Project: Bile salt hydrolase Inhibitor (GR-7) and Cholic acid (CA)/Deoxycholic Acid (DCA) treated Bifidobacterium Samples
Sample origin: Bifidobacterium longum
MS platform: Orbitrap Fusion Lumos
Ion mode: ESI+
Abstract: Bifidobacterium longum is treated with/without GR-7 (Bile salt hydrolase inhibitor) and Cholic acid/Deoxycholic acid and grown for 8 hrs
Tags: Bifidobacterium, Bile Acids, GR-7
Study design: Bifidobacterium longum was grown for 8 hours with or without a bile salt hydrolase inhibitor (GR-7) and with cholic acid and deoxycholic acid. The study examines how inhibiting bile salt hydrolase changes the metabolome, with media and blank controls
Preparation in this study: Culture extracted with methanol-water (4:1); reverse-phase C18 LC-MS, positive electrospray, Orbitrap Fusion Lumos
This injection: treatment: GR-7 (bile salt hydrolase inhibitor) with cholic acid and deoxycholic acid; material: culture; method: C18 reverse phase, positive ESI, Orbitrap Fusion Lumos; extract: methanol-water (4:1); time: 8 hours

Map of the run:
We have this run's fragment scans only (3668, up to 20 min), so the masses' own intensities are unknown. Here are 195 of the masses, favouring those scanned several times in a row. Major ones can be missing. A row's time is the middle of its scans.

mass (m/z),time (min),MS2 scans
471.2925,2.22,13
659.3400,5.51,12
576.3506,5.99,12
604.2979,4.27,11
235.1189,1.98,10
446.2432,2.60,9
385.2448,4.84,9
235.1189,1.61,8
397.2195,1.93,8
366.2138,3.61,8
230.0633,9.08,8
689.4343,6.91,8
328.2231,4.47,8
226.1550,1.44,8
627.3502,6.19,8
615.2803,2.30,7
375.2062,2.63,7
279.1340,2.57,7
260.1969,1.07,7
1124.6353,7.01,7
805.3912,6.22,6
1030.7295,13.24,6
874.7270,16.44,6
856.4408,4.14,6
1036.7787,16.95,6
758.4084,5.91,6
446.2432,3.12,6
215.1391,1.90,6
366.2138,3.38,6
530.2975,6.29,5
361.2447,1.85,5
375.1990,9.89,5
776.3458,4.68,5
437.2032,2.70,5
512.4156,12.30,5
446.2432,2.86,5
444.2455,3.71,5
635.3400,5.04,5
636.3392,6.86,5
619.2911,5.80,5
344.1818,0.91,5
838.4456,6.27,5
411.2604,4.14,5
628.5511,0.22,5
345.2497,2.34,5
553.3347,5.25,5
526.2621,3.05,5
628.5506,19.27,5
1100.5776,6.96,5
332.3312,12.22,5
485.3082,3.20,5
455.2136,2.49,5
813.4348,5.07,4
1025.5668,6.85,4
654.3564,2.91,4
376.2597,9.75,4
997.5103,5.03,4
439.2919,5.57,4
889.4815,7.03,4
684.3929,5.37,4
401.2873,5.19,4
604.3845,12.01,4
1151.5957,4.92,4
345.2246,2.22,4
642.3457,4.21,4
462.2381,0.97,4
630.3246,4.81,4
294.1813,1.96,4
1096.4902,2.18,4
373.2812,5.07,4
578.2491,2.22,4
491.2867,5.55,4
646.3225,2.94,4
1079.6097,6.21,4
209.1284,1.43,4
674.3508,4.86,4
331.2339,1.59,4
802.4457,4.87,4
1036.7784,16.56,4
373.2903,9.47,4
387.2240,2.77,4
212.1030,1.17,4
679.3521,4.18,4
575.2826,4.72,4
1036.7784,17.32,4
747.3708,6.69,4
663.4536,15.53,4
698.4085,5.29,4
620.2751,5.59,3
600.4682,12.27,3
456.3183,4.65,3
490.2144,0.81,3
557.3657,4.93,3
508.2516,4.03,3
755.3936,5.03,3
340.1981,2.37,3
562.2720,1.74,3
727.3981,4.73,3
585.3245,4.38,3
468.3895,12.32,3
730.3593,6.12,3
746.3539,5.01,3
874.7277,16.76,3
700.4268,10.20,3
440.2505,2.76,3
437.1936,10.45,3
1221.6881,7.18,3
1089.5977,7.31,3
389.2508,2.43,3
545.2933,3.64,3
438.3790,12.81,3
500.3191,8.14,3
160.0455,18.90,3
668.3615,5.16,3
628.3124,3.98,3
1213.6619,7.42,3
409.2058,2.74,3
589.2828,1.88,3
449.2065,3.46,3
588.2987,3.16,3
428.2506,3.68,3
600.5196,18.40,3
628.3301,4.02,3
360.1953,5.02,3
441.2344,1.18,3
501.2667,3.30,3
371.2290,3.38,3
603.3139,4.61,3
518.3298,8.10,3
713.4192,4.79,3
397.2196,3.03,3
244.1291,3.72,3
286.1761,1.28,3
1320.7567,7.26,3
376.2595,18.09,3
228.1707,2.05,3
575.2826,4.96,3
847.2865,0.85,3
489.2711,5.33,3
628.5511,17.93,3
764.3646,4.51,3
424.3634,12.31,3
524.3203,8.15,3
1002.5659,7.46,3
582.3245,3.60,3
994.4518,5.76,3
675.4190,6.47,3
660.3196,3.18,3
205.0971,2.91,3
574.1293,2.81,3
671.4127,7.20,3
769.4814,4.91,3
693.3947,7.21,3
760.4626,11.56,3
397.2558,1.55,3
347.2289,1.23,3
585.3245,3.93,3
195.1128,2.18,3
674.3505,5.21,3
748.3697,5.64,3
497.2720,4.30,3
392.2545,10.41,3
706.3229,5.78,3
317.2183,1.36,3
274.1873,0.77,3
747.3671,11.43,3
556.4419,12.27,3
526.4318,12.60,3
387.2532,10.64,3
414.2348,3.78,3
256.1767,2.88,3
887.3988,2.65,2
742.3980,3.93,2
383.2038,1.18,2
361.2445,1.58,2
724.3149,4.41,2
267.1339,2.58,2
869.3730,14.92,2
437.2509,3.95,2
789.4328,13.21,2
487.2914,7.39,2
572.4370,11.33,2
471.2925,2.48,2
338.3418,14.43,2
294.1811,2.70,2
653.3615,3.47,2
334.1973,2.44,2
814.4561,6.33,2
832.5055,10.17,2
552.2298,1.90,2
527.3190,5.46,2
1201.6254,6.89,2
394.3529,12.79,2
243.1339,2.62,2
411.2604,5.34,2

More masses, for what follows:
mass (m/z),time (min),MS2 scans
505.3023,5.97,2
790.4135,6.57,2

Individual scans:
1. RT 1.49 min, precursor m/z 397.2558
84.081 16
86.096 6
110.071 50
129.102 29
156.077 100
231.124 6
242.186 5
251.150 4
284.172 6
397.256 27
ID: Tentatively CC(C)CC(NC(=O)C(N)CCCCN)C(=O)NC(Cc1cnc[nH]1)C(=O)O or a related isomer (C18H32N6O4, [M+H]+). Confidence 0.52. Class: Polypeptides.
Peaks: 397.256 C18H33N6O4+ precursor; 284.172 C12H22N5O3+; 242.186 C12H24N3O2+; 156.077 C6H10N3O2+; 129.102 C6H13N2O+; 110.071 C5H8N3+; 86.096 C5H12N+; 84.081 C5H10N+
Ranked candidates for C18H32N6O4 [M+H]+: CC(C)CC(NC(=O)C(N)CCCCN)C(=O)NC(Cc1cnc[nH]1)C(=O)O, p=0.14; CCC(C)C(NC(=O)C(N)CCCCN)C(=O)NC(Cc1cnc[nH]1)C(=O)O, p=0.12; something else, p=0.74

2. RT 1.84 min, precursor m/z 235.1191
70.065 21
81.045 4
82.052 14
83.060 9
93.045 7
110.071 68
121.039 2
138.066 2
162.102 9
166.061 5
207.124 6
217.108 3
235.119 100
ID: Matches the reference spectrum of Cyclo(his-pro). Formula C11H14N4O2, ion [M+H]+, structure O=C1NC(Cc2cnc[nH]2)C(=O)N2CCCC12. Regioisomers cannot be ruled out by MS2.
Peaks: 235.119 C11H15N4O2+ precursor; 217.108 C11H13N4O+ loss of H2O; 207.124 C10H15N4O+ loss of CO; 166.061 C7H8N3O2+ loss of C4H7N; 162.102 C9H12N3+ loss of C2H3NO2; 138.066 C6H8N3O+ loss of C5H7NO; 121.039 C6H5N2O+; 110.071 C5H8N3+; 93.045 C5H5N2+; 83.060 C4H7N2+; 81.045 C4H5N2+; 70.065 C4H8N+

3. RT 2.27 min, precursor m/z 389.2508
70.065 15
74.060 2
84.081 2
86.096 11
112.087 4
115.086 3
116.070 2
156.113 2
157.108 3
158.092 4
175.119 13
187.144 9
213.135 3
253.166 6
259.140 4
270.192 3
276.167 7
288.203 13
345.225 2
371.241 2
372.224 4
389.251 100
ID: Tentatively Ile-Arg-Thr, CCC(C)C(N)C(=O)NC(CCCN=C(N)N)C(=O)NC(C(=O)O)C(C)O or a related isomer (C16H32N6O5, [M+H]+). Confidence 0.51. Class: Polypeptides.
Peaks: 389.251 C16H33N6O5+ precursor; 372.224 C16H30N5O5+ loss of NH3; 371.241 C16H31N6O4+ loss of H2O; 345.225 C14H29N6O4+ loss of C2H4O; 288.203 C12H26N5O3+; 276.167 C10H22N5O4+; 270.192 C12H24N5O2+; 259.140 C10H19N4O4+; 253.166 C12H21N4O2+; 213.135 C9H17N4O2+; 187.144 C9H19N2O2+; 175.119 C6H15N4O2+; 158.092 C6H12N3O2+; 157.108 C6H13N4O+; 156.113 C7H14N3O+; 116.070 C5H10NO2+; 115.086 C5H11N2O+; 112.087 C5H10N3+; 86.096 C5H12N+; 84.081 C5H10N+; 74.060 C3H8NO+; 70.065 C4H8N+
Ranked candidates for C16H32N6O5 [M+H]+: Ile-Arg-Thr, CCC(C)C(N)C(=O)NC(CCCN=C(N)N)C(=O)NC(C(=O)O)C(C)O, p=0.15; something else, p=0.85

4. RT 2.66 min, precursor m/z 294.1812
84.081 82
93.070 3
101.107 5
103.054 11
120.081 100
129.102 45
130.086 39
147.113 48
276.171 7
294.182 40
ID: [M+H]+ of C15H23N3O3; probably phenylalanyllysine, NCCCCC(NC(=O)C(N)Cc1ccccc1)C(=O)O or a near isomer. Confidence 0.73. Class: Carboxylic acids and derivatives.
Peaks: 294.182 C15H24N3O3+ precursor; 276.171 C15H22N3O2+ loss of H2O; 147.113 C6H15N2O2+; 130.086 C6H12NO2+; 129.102 C6H13N2O+; 120.081 C8H10N+; 103.054 C8H7+; 101.107 C5H13N2+; 84.081 C5H10N+

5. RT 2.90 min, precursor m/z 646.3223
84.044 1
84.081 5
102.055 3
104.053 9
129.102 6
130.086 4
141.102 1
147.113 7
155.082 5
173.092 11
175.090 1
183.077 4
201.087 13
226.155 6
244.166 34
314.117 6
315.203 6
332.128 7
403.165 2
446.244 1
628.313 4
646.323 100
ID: [M+H]+ of C27H47N7O9S; probably CSCCC(NC(=O)C(C)NC(=O)C(N)CCC(=O)O)C(=O)NC(C)C(=O)N1CCCC1C(=O)NC(CCCCN)C(=O)O or a near isomer. Confidence 0.74. Class: Polypeptides.
Peaks: 646.323 C27H48N7O9S+ precursor; 628.313 C27H46N7O8S+ loss of H2O; 315.203 C14H27N4O4+; 244.166 C11H22N3O3+; 226.155 C11H20N3O2+; 183.077 C8H11N2O3+; 173.092 C7H13N2O3+; 155.082 C7H11N2O2+; 147.113 C6H15N2O2+; 130.086 C6H12NO2+; 129.102 C6H13N2O+; 104.053 C4H10NS+; 102.055 C4H8NO2+; 84.081 C5H10N+

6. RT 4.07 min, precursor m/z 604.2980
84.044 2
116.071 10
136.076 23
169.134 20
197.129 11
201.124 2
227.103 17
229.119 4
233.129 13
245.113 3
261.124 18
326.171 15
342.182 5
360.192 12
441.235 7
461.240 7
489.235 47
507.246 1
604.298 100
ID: [M+H]+ of C29H41N5O9; probably beta-casochemotide-1, CC(C)C(NC(=O)C1CCCN1C(=O)C(N)Cc1ccc(O)cc1)C(=O)NC(CCC(=O)O)C(=O)N1CCCC1C(=O)O or a near isomer. Confidence 0.79. Class: Polypeptides.
Peaks: 604.298 C29H42N5O9+ precursor; 489.235 C24H33N4O7+; 461.240 C23H33N4O6+; 441.235 C20H33N4O7+; 360.192 C19H26N3O4+; 326.171 C15H24N3O5+; 261.124 C14H17N2O3+; 245.113 C10H17N2O5+; 233.129 C13H17N2O2+; 229.119 C10H17N2O4+; 227.103 C10H15N2O4+; 201.124 C9H17N2O3+; 197.129 C10H17N2O2+; 169.134 C9H17N2O+; 136.076 C8H10NO+; 116.071 C5H10NO2+

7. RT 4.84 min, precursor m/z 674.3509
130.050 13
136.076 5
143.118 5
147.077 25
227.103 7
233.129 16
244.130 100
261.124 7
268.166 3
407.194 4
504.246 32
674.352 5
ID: Tentatively CC(N)C(=O)NC(C(=O)N1CCCC1C(=O)NC(Cc1ccc(O)cc1)C(=O)N1CCCC1C(=O)NC(CCC(N)=O)C(=O)O)C(C)C or a related isomer (C32H47N7O9, [M+H]+). Confidence 0.52.
Peaks: 674.352 C32H48N7O9+ precursor; 261.124 C14H17N2O3+; 233.129 C13H17N2O2+; 147.077 C5H11N2O3+; 143.118 C7H15N2O+; 136.076 C8H10NO+; 130.050 C5H8NO3+

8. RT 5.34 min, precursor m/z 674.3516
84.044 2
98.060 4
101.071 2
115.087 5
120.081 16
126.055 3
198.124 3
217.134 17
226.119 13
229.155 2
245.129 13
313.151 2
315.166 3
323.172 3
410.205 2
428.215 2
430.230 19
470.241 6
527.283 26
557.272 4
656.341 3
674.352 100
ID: [M+H]+ of C32H47N7O9; probably CC(C)C(NC(=O)C(CO)NC(=O)C(CCC(N)=O)NC(=O)C1CCCN1C(=O)C1CCCN1C(=O)C(N)Cc1ccccc1)C(=O)O or a near isomer. Confidence 0.75. Class: Polypeptides.
Peaks: 674.352 C32H48N7O9+ precursor; 656.341 C32H46N7O8+ loss of H2O; 323.172 C15H23N4O4+; 315.166 C13H23N4O5+; 313.151 C13H21N4O5+; 245.129 C14H17N2O2+; 229.155 C11H21N2O3+; 226.119 C10H16N3O3+; 217.134 C13H17N2O+; 198.124 C9H16N3O2+; 126.055 C6H8NO2+; 120.081 C8H10N+; 115.087 C5H11N2O+; 101.071 C4H9N2O+; 98.060 C5H8NO+; 84.044 C4H6NO+

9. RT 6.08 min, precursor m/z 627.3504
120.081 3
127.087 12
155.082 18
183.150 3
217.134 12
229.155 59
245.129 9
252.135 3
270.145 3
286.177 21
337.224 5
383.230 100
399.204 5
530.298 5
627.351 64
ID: [M+H]+ of C32H46N6O7; probably Isoleucine, L-prolyl-phenylalanyl-prolylglycyl-prolyl-, CCC(C)C(NC(=O)C1CCCN1C(=O)CNC(=O)C1CCCN1C(=O)C(Cc1ccccc1)NC(=O)C1CCCN1)C(=O)O or a near isomer. Confidence 0.72.
Peaks: 627.351 C32H47N6O7+ precursor; 286.177 C13H24N3O4+; 245.129 C14H17N2O2+; 229.155 C11H21N2O3+; 217.134 C13H17N2O+; 155.082 C7H11N2O2+; 127.087 C6H11N2O+

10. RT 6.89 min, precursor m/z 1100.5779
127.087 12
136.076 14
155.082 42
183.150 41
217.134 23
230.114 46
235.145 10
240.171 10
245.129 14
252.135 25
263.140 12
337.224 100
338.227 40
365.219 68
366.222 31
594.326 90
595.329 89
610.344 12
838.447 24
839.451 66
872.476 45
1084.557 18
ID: Tentatively CCC(C)C(NC(=O)C1CCCN1C(=O)CNC(=O)C1CCCN1C(=O)C(Cc1ccccc1)NC(=O)C1CCCN1C(=O)C(Cc1ccc(O)cc1)NC(=O)C(N)C(C)C)C(=O)N1CCCC1C(=O)NC(CC(N)=O)C(=O)O or a related isomer (C55H77N11O13, [M+H]+). Confidence 0.56. Class: Carboxylic acids and derivatives.
Peaks: 1084.557 C55H76N10O13+•; 839.451 C38H63N8O13+; 365.219 C19H25N8+; 263.140 C14H19N2O3+; 252.135 C12H18N3O3+; 245.129 C14H17N2O2+; 240.171 C12H22N3O2+; 235.145 C13H19N2O2+; 217.134 C13H17N2O+; 183.150 C10H19N2O+; 155.082 C7H11N2O2+; 136.076 C8H10NO+; 127.087 C6H11N2O+

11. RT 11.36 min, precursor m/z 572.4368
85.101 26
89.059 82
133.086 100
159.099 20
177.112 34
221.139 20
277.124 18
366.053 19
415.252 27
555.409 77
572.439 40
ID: Tentatively CCCCCCCCCCOCCOCCOCCOCCOCCOCCOCCOCCOCCO or a related isomer (C28H58O10, [M+NH4]+). Confidence 0.54. Class: Organooxygen compounds.
Peaks: 572.439 C28H62NO10+ precursor; 555.409 C28H59O10+ loss of NH3; 221.139 C10H21O5+; 177.112 C8H17O4+; 133.086 C6H13O3+; 89.059 C4H9O2+; 85.101 C6H13+

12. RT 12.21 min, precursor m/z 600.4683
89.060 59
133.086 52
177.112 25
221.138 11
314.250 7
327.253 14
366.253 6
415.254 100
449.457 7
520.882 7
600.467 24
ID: [M+NH4]+ of C30H62O10; probably Polidocanol, CCCCCCCCCCCCOCCOCCOCCOCCOCCOCCOCCOCCOCCO or a near isomer. Confidence 0.71. Class: Organooxygen compounds.
Peaks: 600.467 C30H66NO10+ precursor; 415.254 C18H39O10+; 327.253 C19H35O4+; 221.138 C10H21O5+; 177.112 C8H17O4+; 133.086 C6H13O3+; 89.060 C4H9O2+

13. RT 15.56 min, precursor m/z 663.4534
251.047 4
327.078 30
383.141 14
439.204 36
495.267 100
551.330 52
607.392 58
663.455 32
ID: Neutral formula C42H63O4P ([M+H]+); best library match Tris(2,4-di-tert-butylphenyl)phosphate, SMILES CC(C)(C)c1ccc(OP(=O)(Oc2ccc(C(C)(C)C)cc2C(C)(C)C)Oc2ccc(C(C)(C)C)cc2C(C)(C)C)c(C(C)(C)C)c1.
Peaks: 663.455 C42H64O4P+ precursor; 607.392 C38H56O4P+ loss of C4H8; 551.330 C34H48O4P+; 495.267 C30H40O4P+; 439.204 C26H32O4P+; 383.141 C22H24O4P+

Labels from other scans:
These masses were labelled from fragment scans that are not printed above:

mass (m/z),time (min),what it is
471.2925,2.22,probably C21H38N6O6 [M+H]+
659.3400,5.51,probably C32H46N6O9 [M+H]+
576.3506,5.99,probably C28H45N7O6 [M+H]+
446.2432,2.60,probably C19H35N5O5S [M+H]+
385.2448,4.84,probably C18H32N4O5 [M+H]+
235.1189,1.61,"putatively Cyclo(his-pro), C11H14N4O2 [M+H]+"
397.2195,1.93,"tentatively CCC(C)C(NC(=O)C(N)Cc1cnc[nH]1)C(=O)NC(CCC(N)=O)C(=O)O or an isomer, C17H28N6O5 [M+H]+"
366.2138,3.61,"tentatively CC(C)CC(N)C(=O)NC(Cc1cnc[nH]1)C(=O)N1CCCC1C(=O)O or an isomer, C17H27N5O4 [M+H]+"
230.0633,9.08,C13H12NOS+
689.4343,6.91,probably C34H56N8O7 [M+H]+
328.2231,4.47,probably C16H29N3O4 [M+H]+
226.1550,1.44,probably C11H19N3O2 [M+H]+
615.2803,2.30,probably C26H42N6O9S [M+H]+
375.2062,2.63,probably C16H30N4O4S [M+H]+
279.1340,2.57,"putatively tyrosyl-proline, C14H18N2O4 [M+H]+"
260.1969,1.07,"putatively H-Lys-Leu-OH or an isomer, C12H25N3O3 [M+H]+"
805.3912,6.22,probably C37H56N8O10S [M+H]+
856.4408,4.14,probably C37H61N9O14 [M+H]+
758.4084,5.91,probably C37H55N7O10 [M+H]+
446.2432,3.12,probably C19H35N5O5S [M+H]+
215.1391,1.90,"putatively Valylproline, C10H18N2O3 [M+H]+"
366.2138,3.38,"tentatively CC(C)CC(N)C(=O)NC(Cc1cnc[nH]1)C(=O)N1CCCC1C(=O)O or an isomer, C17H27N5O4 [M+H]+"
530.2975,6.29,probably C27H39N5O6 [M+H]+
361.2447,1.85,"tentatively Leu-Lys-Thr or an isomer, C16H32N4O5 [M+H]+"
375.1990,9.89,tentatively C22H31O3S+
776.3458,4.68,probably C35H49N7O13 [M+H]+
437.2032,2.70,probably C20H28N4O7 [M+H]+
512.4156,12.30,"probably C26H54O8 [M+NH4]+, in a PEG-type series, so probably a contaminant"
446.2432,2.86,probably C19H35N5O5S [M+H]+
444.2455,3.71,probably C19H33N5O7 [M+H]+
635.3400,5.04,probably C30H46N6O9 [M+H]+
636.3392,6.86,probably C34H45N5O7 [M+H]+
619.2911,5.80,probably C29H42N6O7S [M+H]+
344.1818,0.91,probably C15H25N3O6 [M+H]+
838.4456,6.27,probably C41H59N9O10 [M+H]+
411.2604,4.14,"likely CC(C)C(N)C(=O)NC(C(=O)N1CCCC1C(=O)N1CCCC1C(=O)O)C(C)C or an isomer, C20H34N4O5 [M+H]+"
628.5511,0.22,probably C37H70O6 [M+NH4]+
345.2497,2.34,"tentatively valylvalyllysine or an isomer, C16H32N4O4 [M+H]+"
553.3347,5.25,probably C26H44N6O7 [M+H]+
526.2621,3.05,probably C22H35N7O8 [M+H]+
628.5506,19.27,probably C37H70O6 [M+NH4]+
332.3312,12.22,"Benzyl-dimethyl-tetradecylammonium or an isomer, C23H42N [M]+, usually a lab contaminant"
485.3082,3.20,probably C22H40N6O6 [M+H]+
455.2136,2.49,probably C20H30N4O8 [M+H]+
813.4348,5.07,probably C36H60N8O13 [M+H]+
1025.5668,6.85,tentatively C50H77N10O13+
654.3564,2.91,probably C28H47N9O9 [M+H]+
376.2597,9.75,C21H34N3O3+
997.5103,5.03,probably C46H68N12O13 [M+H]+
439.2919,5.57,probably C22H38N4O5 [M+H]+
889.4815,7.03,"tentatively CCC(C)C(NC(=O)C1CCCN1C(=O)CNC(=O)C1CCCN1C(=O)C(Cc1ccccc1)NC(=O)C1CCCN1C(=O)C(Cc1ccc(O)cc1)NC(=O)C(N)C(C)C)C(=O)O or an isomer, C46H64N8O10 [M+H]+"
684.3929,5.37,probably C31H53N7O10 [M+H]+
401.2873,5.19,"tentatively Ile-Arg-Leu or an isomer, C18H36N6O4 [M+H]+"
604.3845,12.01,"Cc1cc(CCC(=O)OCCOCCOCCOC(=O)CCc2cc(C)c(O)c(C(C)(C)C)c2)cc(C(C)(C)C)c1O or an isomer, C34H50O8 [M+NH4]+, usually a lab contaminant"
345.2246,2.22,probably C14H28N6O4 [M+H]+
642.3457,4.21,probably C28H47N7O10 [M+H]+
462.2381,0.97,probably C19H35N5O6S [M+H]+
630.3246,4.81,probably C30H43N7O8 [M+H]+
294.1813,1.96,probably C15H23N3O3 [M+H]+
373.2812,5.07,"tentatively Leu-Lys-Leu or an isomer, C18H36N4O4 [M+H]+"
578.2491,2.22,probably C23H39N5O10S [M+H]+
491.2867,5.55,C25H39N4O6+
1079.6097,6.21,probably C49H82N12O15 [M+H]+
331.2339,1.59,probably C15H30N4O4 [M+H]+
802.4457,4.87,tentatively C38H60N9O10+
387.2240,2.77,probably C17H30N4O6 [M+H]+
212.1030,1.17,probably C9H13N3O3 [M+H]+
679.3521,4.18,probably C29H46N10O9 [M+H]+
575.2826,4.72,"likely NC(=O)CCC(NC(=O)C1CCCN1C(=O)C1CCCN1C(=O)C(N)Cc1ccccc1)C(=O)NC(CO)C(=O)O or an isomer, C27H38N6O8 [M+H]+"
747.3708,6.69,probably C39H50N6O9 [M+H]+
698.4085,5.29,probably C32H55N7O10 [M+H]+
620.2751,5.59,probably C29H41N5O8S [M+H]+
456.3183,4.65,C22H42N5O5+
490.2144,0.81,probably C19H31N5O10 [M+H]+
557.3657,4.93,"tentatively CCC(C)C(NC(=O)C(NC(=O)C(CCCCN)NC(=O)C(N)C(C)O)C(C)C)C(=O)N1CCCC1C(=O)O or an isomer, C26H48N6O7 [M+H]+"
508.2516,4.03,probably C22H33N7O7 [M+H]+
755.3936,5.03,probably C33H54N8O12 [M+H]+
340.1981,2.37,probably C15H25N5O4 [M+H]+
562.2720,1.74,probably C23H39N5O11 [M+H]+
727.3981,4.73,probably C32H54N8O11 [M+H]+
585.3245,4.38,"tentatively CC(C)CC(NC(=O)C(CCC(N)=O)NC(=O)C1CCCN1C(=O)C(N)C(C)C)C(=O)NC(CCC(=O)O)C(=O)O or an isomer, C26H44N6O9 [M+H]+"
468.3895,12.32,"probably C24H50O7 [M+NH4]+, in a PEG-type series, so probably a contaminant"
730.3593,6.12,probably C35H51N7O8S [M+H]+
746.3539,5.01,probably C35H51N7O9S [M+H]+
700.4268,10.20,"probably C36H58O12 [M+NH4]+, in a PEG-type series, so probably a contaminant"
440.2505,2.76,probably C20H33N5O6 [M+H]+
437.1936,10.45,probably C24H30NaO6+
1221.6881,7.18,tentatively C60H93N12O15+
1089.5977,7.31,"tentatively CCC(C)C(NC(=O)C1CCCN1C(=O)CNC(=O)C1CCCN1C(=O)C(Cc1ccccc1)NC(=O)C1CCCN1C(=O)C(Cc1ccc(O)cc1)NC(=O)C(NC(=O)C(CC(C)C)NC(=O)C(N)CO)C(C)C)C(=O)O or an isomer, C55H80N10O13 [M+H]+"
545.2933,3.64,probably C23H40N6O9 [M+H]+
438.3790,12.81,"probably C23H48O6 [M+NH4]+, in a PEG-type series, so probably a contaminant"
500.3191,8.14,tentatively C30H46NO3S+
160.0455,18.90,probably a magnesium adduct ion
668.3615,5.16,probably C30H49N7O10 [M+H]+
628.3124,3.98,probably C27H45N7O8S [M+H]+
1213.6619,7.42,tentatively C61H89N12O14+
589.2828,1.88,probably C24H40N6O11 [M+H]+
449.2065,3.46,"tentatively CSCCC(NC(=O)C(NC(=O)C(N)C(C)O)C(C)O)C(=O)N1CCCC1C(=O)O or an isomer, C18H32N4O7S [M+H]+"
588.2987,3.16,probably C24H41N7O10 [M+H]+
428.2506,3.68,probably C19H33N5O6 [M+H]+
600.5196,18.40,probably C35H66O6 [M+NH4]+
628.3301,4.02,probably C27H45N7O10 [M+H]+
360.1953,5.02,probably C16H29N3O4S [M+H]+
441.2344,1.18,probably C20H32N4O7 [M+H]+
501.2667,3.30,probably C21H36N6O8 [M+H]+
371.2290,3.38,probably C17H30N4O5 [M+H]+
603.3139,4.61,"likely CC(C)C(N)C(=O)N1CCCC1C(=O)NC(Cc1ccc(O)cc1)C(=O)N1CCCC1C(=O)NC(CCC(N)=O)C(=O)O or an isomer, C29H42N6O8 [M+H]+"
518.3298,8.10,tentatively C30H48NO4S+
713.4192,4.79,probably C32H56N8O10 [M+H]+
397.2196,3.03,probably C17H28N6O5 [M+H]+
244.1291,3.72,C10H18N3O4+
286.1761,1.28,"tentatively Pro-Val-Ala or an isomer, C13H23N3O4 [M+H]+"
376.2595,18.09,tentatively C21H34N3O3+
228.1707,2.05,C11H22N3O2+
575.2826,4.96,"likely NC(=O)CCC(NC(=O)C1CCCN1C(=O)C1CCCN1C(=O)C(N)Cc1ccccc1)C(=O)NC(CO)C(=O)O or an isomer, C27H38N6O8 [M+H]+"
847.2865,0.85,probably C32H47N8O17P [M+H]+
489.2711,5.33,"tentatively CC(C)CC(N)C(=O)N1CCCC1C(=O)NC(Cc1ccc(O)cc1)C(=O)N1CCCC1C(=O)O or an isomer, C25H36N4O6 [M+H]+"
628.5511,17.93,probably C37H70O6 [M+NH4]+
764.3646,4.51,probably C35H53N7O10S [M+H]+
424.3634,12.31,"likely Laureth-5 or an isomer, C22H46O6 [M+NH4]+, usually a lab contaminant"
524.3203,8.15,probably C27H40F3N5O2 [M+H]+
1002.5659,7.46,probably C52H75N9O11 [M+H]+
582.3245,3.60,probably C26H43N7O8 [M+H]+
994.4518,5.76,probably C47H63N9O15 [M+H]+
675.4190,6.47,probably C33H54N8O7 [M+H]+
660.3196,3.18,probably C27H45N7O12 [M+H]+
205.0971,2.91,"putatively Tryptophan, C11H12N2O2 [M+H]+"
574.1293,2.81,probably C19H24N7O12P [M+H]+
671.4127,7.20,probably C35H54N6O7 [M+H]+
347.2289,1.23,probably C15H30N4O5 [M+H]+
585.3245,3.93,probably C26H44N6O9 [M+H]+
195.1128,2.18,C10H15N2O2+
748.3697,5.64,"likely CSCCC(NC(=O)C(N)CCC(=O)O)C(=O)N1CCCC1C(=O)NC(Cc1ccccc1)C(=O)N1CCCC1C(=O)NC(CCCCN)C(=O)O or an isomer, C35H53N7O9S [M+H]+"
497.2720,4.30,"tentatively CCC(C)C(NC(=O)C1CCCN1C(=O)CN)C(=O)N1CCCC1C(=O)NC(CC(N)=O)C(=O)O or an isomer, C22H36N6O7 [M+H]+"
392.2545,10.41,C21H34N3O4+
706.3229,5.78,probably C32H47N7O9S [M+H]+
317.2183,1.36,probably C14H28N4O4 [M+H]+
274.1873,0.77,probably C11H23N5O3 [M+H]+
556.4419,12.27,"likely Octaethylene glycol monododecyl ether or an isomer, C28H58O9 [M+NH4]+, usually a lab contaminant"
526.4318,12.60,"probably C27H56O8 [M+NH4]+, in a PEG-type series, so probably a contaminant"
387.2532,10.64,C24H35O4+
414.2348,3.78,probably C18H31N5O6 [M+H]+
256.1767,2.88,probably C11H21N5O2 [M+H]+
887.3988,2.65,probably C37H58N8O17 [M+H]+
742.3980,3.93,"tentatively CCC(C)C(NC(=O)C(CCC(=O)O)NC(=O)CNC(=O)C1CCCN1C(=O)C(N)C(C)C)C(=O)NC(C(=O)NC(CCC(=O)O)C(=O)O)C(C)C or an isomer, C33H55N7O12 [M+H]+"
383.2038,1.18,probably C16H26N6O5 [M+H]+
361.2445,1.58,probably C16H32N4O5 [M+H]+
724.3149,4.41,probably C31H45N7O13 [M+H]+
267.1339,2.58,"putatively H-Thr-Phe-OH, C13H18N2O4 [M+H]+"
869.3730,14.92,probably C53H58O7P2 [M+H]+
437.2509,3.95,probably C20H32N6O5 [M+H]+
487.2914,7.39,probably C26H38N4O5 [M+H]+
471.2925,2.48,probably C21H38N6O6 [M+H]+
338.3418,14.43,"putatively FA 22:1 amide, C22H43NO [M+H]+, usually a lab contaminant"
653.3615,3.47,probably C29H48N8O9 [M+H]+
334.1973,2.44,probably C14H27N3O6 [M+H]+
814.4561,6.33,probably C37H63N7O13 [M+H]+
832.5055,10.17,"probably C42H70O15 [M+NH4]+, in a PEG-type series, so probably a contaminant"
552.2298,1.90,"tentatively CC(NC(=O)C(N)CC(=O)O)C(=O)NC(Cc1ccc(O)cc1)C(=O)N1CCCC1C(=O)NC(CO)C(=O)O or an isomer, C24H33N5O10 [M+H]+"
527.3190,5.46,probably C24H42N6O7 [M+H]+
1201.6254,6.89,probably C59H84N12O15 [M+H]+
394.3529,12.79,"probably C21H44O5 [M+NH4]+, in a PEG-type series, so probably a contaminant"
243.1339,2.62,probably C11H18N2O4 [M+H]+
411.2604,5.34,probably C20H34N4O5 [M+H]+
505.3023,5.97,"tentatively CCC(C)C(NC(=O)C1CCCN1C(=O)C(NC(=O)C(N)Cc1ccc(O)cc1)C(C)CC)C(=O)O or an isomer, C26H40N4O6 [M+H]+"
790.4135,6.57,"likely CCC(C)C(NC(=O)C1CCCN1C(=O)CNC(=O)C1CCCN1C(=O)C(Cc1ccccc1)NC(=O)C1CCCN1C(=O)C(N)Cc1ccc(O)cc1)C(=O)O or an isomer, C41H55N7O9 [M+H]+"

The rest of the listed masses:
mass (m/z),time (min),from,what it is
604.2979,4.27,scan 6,"likely beta-casochemotide-1 or an isomer, C29H41N5O9 [M+H]+"
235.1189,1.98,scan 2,"putatively Cyclo(his-pro), C11H14N4O2 [M+H]+"
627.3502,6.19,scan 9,"likely Isoleucine, L-prolyl-phenylalanyl-prolylglycyl-prolyl- or an isomer, C32H46N6O7 [M+H]+"
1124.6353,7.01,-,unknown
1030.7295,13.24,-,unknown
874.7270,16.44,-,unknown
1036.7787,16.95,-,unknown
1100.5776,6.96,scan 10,"tentatively CCC(C)C(NC(=O)C1CCCN1C(=O)CNC(=O)C1CCCN1C(=O)C(Cc1ccccc1)NC(=O)C1CCCN1C(=O)C(Cc1ccc(O)cc1)NC(=O)C(N)C(C)C)C(=O)N1CCCC1C(=O)NC(CC(N)=O)C(=O)O or an isomer, C55H77N11O13 [M+H]+"
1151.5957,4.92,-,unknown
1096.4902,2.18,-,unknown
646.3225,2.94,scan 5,"likely CSCCC(NC(=O)C(C)NC(=O)C(N)CCC(=O)O)C(=O)NC(C)C(=O)N1CCCC1C(=O)NC(CCCCN)C(=O)O or an isomer, C27H47N7O9S [M+H]+"
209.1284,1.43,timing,probably [M+H-NH3]+ of the molecule that gives 226.1550 (C11H19N3O2)
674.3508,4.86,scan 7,"tentatively CC(N)C(=O)NC(C(=O)N1CCCC1C(=O)NC(Cc1ccc(O)cc1)C(=O)N1CCCC1C(=O)NC(CCC(N)=O)C(=O)O)C(C)C or an isomer, C32H47N7O9 [M+H]+"
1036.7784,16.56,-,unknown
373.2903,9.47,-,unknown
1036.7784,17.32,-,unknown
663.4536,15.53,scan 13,"putatively Tris(2,4-di-tert-butylphenyl)phosphate, C42H63O4P [M+H]+, usually a lab contaminant"
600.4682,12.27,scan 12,"likely Polidocanol or an isomer, C30H62O10 [M+NH4]+, usually a lab contaminant"
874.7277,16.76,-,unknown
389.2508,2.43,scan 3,"tentatively Ile-Arg-Thr or an isomer, C16H32N6O5 [M+H]+"
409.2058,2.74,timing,probably [M+Na]+ of the molecule that gives 387.2240 (C17H30N4O6)
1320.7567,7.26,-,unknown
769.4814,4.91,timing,probably [2M+H]+ of the molecule that gives 385.2448 (C18H32N4O5)
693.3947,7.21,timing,probably [M+Na]+ of the molecule that gives 671.4127 (C35H54N6O7)
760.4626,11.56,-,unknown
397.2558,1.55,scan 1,"tentatively CC(C)CC(NC(=O)C(N)CCCCN)C(=O)NC(Cc1cnc[nH]1)C(=O)O or an isomer, C18H32N6O4 [M+H]+"
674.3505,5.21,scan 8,"likely CC(C)C(NC(=O)C(CO)NC(=O)C(CCC(N)=O)NC(=O)C1CCCN1C(=O)C1CCCN1C(=O)C(N)Cc1ccccc1)C(=O)O or an isomer, C32H47N7O9 [M+H]+"
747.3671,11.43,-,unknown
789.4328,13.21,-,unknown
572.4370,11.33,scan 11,"tentatively CCCCCCCCCCOCCOCCOCCOCCOCCOCCOCCOCCOCCO or an isomer, C28H58O10 [M+NH4]+, usually a lab contaminant"
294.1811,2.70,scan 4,"likely phenylalanyllysine or an isomer, C15H23N3O3 [M+H]+"

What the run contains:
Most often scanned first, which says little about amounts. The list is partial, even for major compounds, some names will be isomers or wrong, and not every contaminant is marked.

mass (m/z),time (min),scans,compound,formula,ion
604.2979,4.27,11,likely beta-casochemotide-1 or an isomer,C29H41N5O9,[M+H]+
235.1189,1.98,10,putatively Cyclo(his-pro),C11H14N4O2,[M+H]+
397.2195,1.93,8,tentatively CCC(C)C(NC(=O)C(N)Cc1cnc[nH]1)C(=O)NC(CCC(N)=O)C(=O)O or an isomer,C17H28N6O5,[M+H]+
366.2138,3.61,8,tentatively CC(C)CC(N)C(=O)NC(Cc1cnc[nH]1)C(=O)N1CCCC1C(=O)O or an isomer,C17H27N5O4,[M+H]+
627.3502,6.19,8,"likely Isoleucine, L-prolyl-phenylalanyl-prolylglycyl-prolyl- or an isomer",C32H46N6O7,[M+H]+
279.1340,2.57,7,putatively tyrosyl-proline,C14H18N2O4,[M+H]+
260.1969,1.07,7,putatively H-Lys-Leu-OH or an isomer,C12H25N3O3,[M+H]+
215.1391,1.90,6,putatively Valylproline,C10H18N2O3,[M+H]+
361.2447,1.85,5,tentatively Leu-Lys-Thr or an isomer,C16H32N4O5,[M+H]+
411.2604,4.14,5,likely CC(C)C(N)C(=O)NC(C(=O)N1CCCC1C(=O)N1CCCC1C(=O)O)C(C)C or an isomer,C20H34N4O5,[M+H]+
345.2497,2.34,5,tentatively valylvalyllysine or an isomer,C16H32N4O4,[M+H]+
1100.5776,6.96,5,tentatively CCC(C)C(NC(=O)C1CCCN1C(=O)CNC(=O)C1CCCN1C(=O)C(Cc1ccccc1)NC(=O)C1CCCN1C(=O)C(Cc1ccc(O)cc1)NC(=O)C(N)C(C)C)C(=O)N1CCCC1C(=O)NC(CC(N)=O)C(=O)O or an isomer,C55H77N11O13,[M+H]+
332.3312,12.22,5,"Benzyl-dimethyl-tetradecylammonium or an isomer, usually a lab contaminant",C23H42N,[M]+
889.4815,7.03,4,tentatively CCC(C)C(NC(=O)C1CCCN1C(=O)CNC(=O)C1CCCN1C(=O)C(Cc1ccccc1)NC(=O)C1CCCN1C(=O)C(Cc1ccc(O)cc1)NC(=O)C(N)C(C)C)C(=O)O or an isomer,C46H64N8O10,[M+H]+
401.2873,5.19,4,tentatively Ile-Arg-Leu or an isomer,C18H36N6O4,[M+H]+
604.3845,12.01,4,"Cc1cc(CCC(=O)OCCOCCOCCOC(=O)CCc2cc(C)c(O)c(C(C)(C)C)c2)cc(C(C)(C)C)c1O or an isomer, usually a lab contaminant",C34H50O8,[M+NH4]+
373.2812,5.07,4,tentatively Leu-Lys-Leu or an isomer,C18H36N4O4,[M+H]+
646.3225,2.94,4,likely CSCCC(NC(=O)C(C)NC(=O)C(N)CCC(=O)O)C(=O)NC(C)C(=O)N1CCCC1C(=O)NC(CCCCN)C(=O)O or an isomer,C27H47N7O9S,[M+H]+
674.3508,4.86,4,tentatively CC(N)C(=O)NC(C(=O)N1CCCC1C(=O)NC(Cc1ccc(O)cc1)C(=O)N1CCCC1C(=O)NC(CCC(N)=O)C(=O)O)C(C)C or an isomer,C32H47N7O9,[M+H]+
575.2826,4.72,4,likely NC(=O)CCC(NC(=O)C1CCCN1C(=O)C1CCCN1C(=O)C(N)Cc1ccccc1)C(=O)NC(CO)C(=O)O or an isomer,C27H38N6O8,[M+H]+
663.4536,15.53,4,"putatively Tris(2,4-di-tert-butylphenyl)phosphate, usually a lab contaminant",C42H63O4P,[M+H]+
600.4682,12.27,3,"likely Polidocanol or an isomer, usually a lab contaminant",C30H62O10,[M+NH4]+
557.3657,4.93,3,tentatively CCC(C)C(NC(=O)C(NC(=O)C(CCCCN)NC(=O)C(N)C(C)O)C(C)C)C(=O)N1CCCC1C(=O)O or an isomer,C26H48N6O7,[M+H]+
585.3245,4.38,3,tentatively CC(C)CC(NC(=O)C(CCC(N)=O)NC(=O)C1CCCN1C(=O)C(N)C(C)C)C(=O)NC(CCC(=O)O)C(=O)O or an isomer,C26H44N6O9,[M+H]+
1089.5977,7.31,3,tentatively CCC(C)C(NC(=O)C1CCCN1C(=O)CNC(=O)C1CCCN1C(=O)C(Cc1ccccc1)NC(=O)C1CCCN1C(=O)C(Cc1ccc(O)cc1)NC(=O)C(NC(=O)C(CC(C)C)NC(=O)C(N)CO)C(C)C)C(=O)O or an isomer,C55H80N10O13,[M+H]+
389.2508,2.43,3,tentatively Ile-Arg-Thr or an isomer,C16H32N6O5,[M+H]+
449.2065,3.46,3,tentatively CSCCC(NC(=O)C(NC(=O)C(N)C(C)O)C(C)O)C(=O)N1CCCC1C(=O)O or an isomer,C18H32N4O7S,[M+H]+
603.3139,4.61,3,likely CC(C)C(N)C(=O)N1CCCC1C(=O)NC(Cc1ccc(O)cc1)C(=O)N1CCCC1C(=O)NC(CCC(N)=O)C(=O)O or an isomer,C29H42N6O8,[M+H]+
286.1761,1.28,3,tentatively Pro-Val-Ala or an isomer,C13H23N3O4,[M+H]+
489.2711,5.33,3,tentatively CC(C)CC(N)C(=O)N1CCCC1C(=O)NC(Cc1ccc(O)cc1)C(=O)N1CCCC1C(=O)O or an isomer,C25H36N4O6,[M+H]+
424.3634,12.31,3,"likely Laureth-5 or an isomer, usually a lab contaminant",C22H46O6,[M+NH4]+
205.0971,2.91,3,putatively Tryptophan,C11H12N2O2,[M+H]+
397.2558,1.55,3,tentatively CC(C)CC(NC(=O)C(N)CCCCN)C(=O)NC(Cc1cnc[nH]1)C(=O)O or an isomer,C18H32N6O4,[M+H]+
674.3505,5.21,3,likely CC(C)C(NC(=O)C(CO)NC(=O)C(CCC(N)=O)NC(=O)C1CCCN1C(=O)C1CCCN1C(=O)C(N)Cc1ccccc1)C(=O)O or an isomer,C32H47N7O9,[M+H]+
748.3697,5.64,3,likely CSCCC(NC(=O)C(N)CCC(=O)O)C(=O)N1CCCC1C(=O)NC(Cc1ccccc1)C(=O)N1CCCC1C(=O)NC(CCCCN)C(=O)O or an isomer,C35H53N7O9S,[M+H]+
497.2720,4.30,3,tentatively CCC(C)C(NC(=O)C1CCCN1C(=O)CN)C(=O)N1CCCC1C(=O)NC(CC(N)=O)C(=O)O or an isomer,C22H36N6O7,[M+H]+
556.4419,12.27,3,"likely Octaethylene glycol monododecyl ether or an isomer, usually a lab contaminant",C28H58O9,[M+NH4]+
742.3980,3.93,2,tentatively CCC(C)C(NC(=O)C(CCC(=O)O)NC(=O)CNC(=O)C1CCCN1C(=O)C(N)C(C)C)C(=O)NC(C(=O)NC(CCC(=O)O)C(=O)O)C(C)C or an isomer,C33H55N7O12,[M+H]+
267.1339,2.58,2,putatively H-Thr-Phe-OH,C13H18N2O4,[M+H]+
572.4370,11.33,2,"tentatively CCCCCCCCCCOCCOCCOCCOCCOCCOCCOCCOCCOCCO or an isomer, usually a lab contaminant",C28H58O10,[M+NH4]+
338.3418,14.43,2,"putatively FA 22:1 amide, usually a lab contaminant",C22H43NO,[M+H]+
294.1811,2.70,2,likely phenylalanyllysine or an isomer,C15H23N3O3,[M+H]+
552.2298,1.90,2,tentatively CC(NC(=O)C(N)CC(=O)O)C(=O)NC(Cc1ccc(O)cc1)C(=O)N1CCCC1C(=O)NC(CO)C(=O)O or an isomer,C24H33N5O10,[M+H]+
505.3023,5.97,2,tentatively CCC(C)C(NC(=O)C1CCCN1C(=O)C(NC(=O)C(N)Cc1ccc(O)cc1)C(C)CC)C(=O)O or an isomer,C26H40N4O6,[M+H]+
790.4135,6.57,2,likely CCC(C)C(NC(=O)C1CCCN1C(=O)CNC(=O)C1CCCN1C(=O)C(Cc1ccccc1)NC(=O)C1CCCN1C(=O)C(N)Cc1ccc(O)cc1)C(=O)O or an isomer,C41H55N7O9,[M+H]+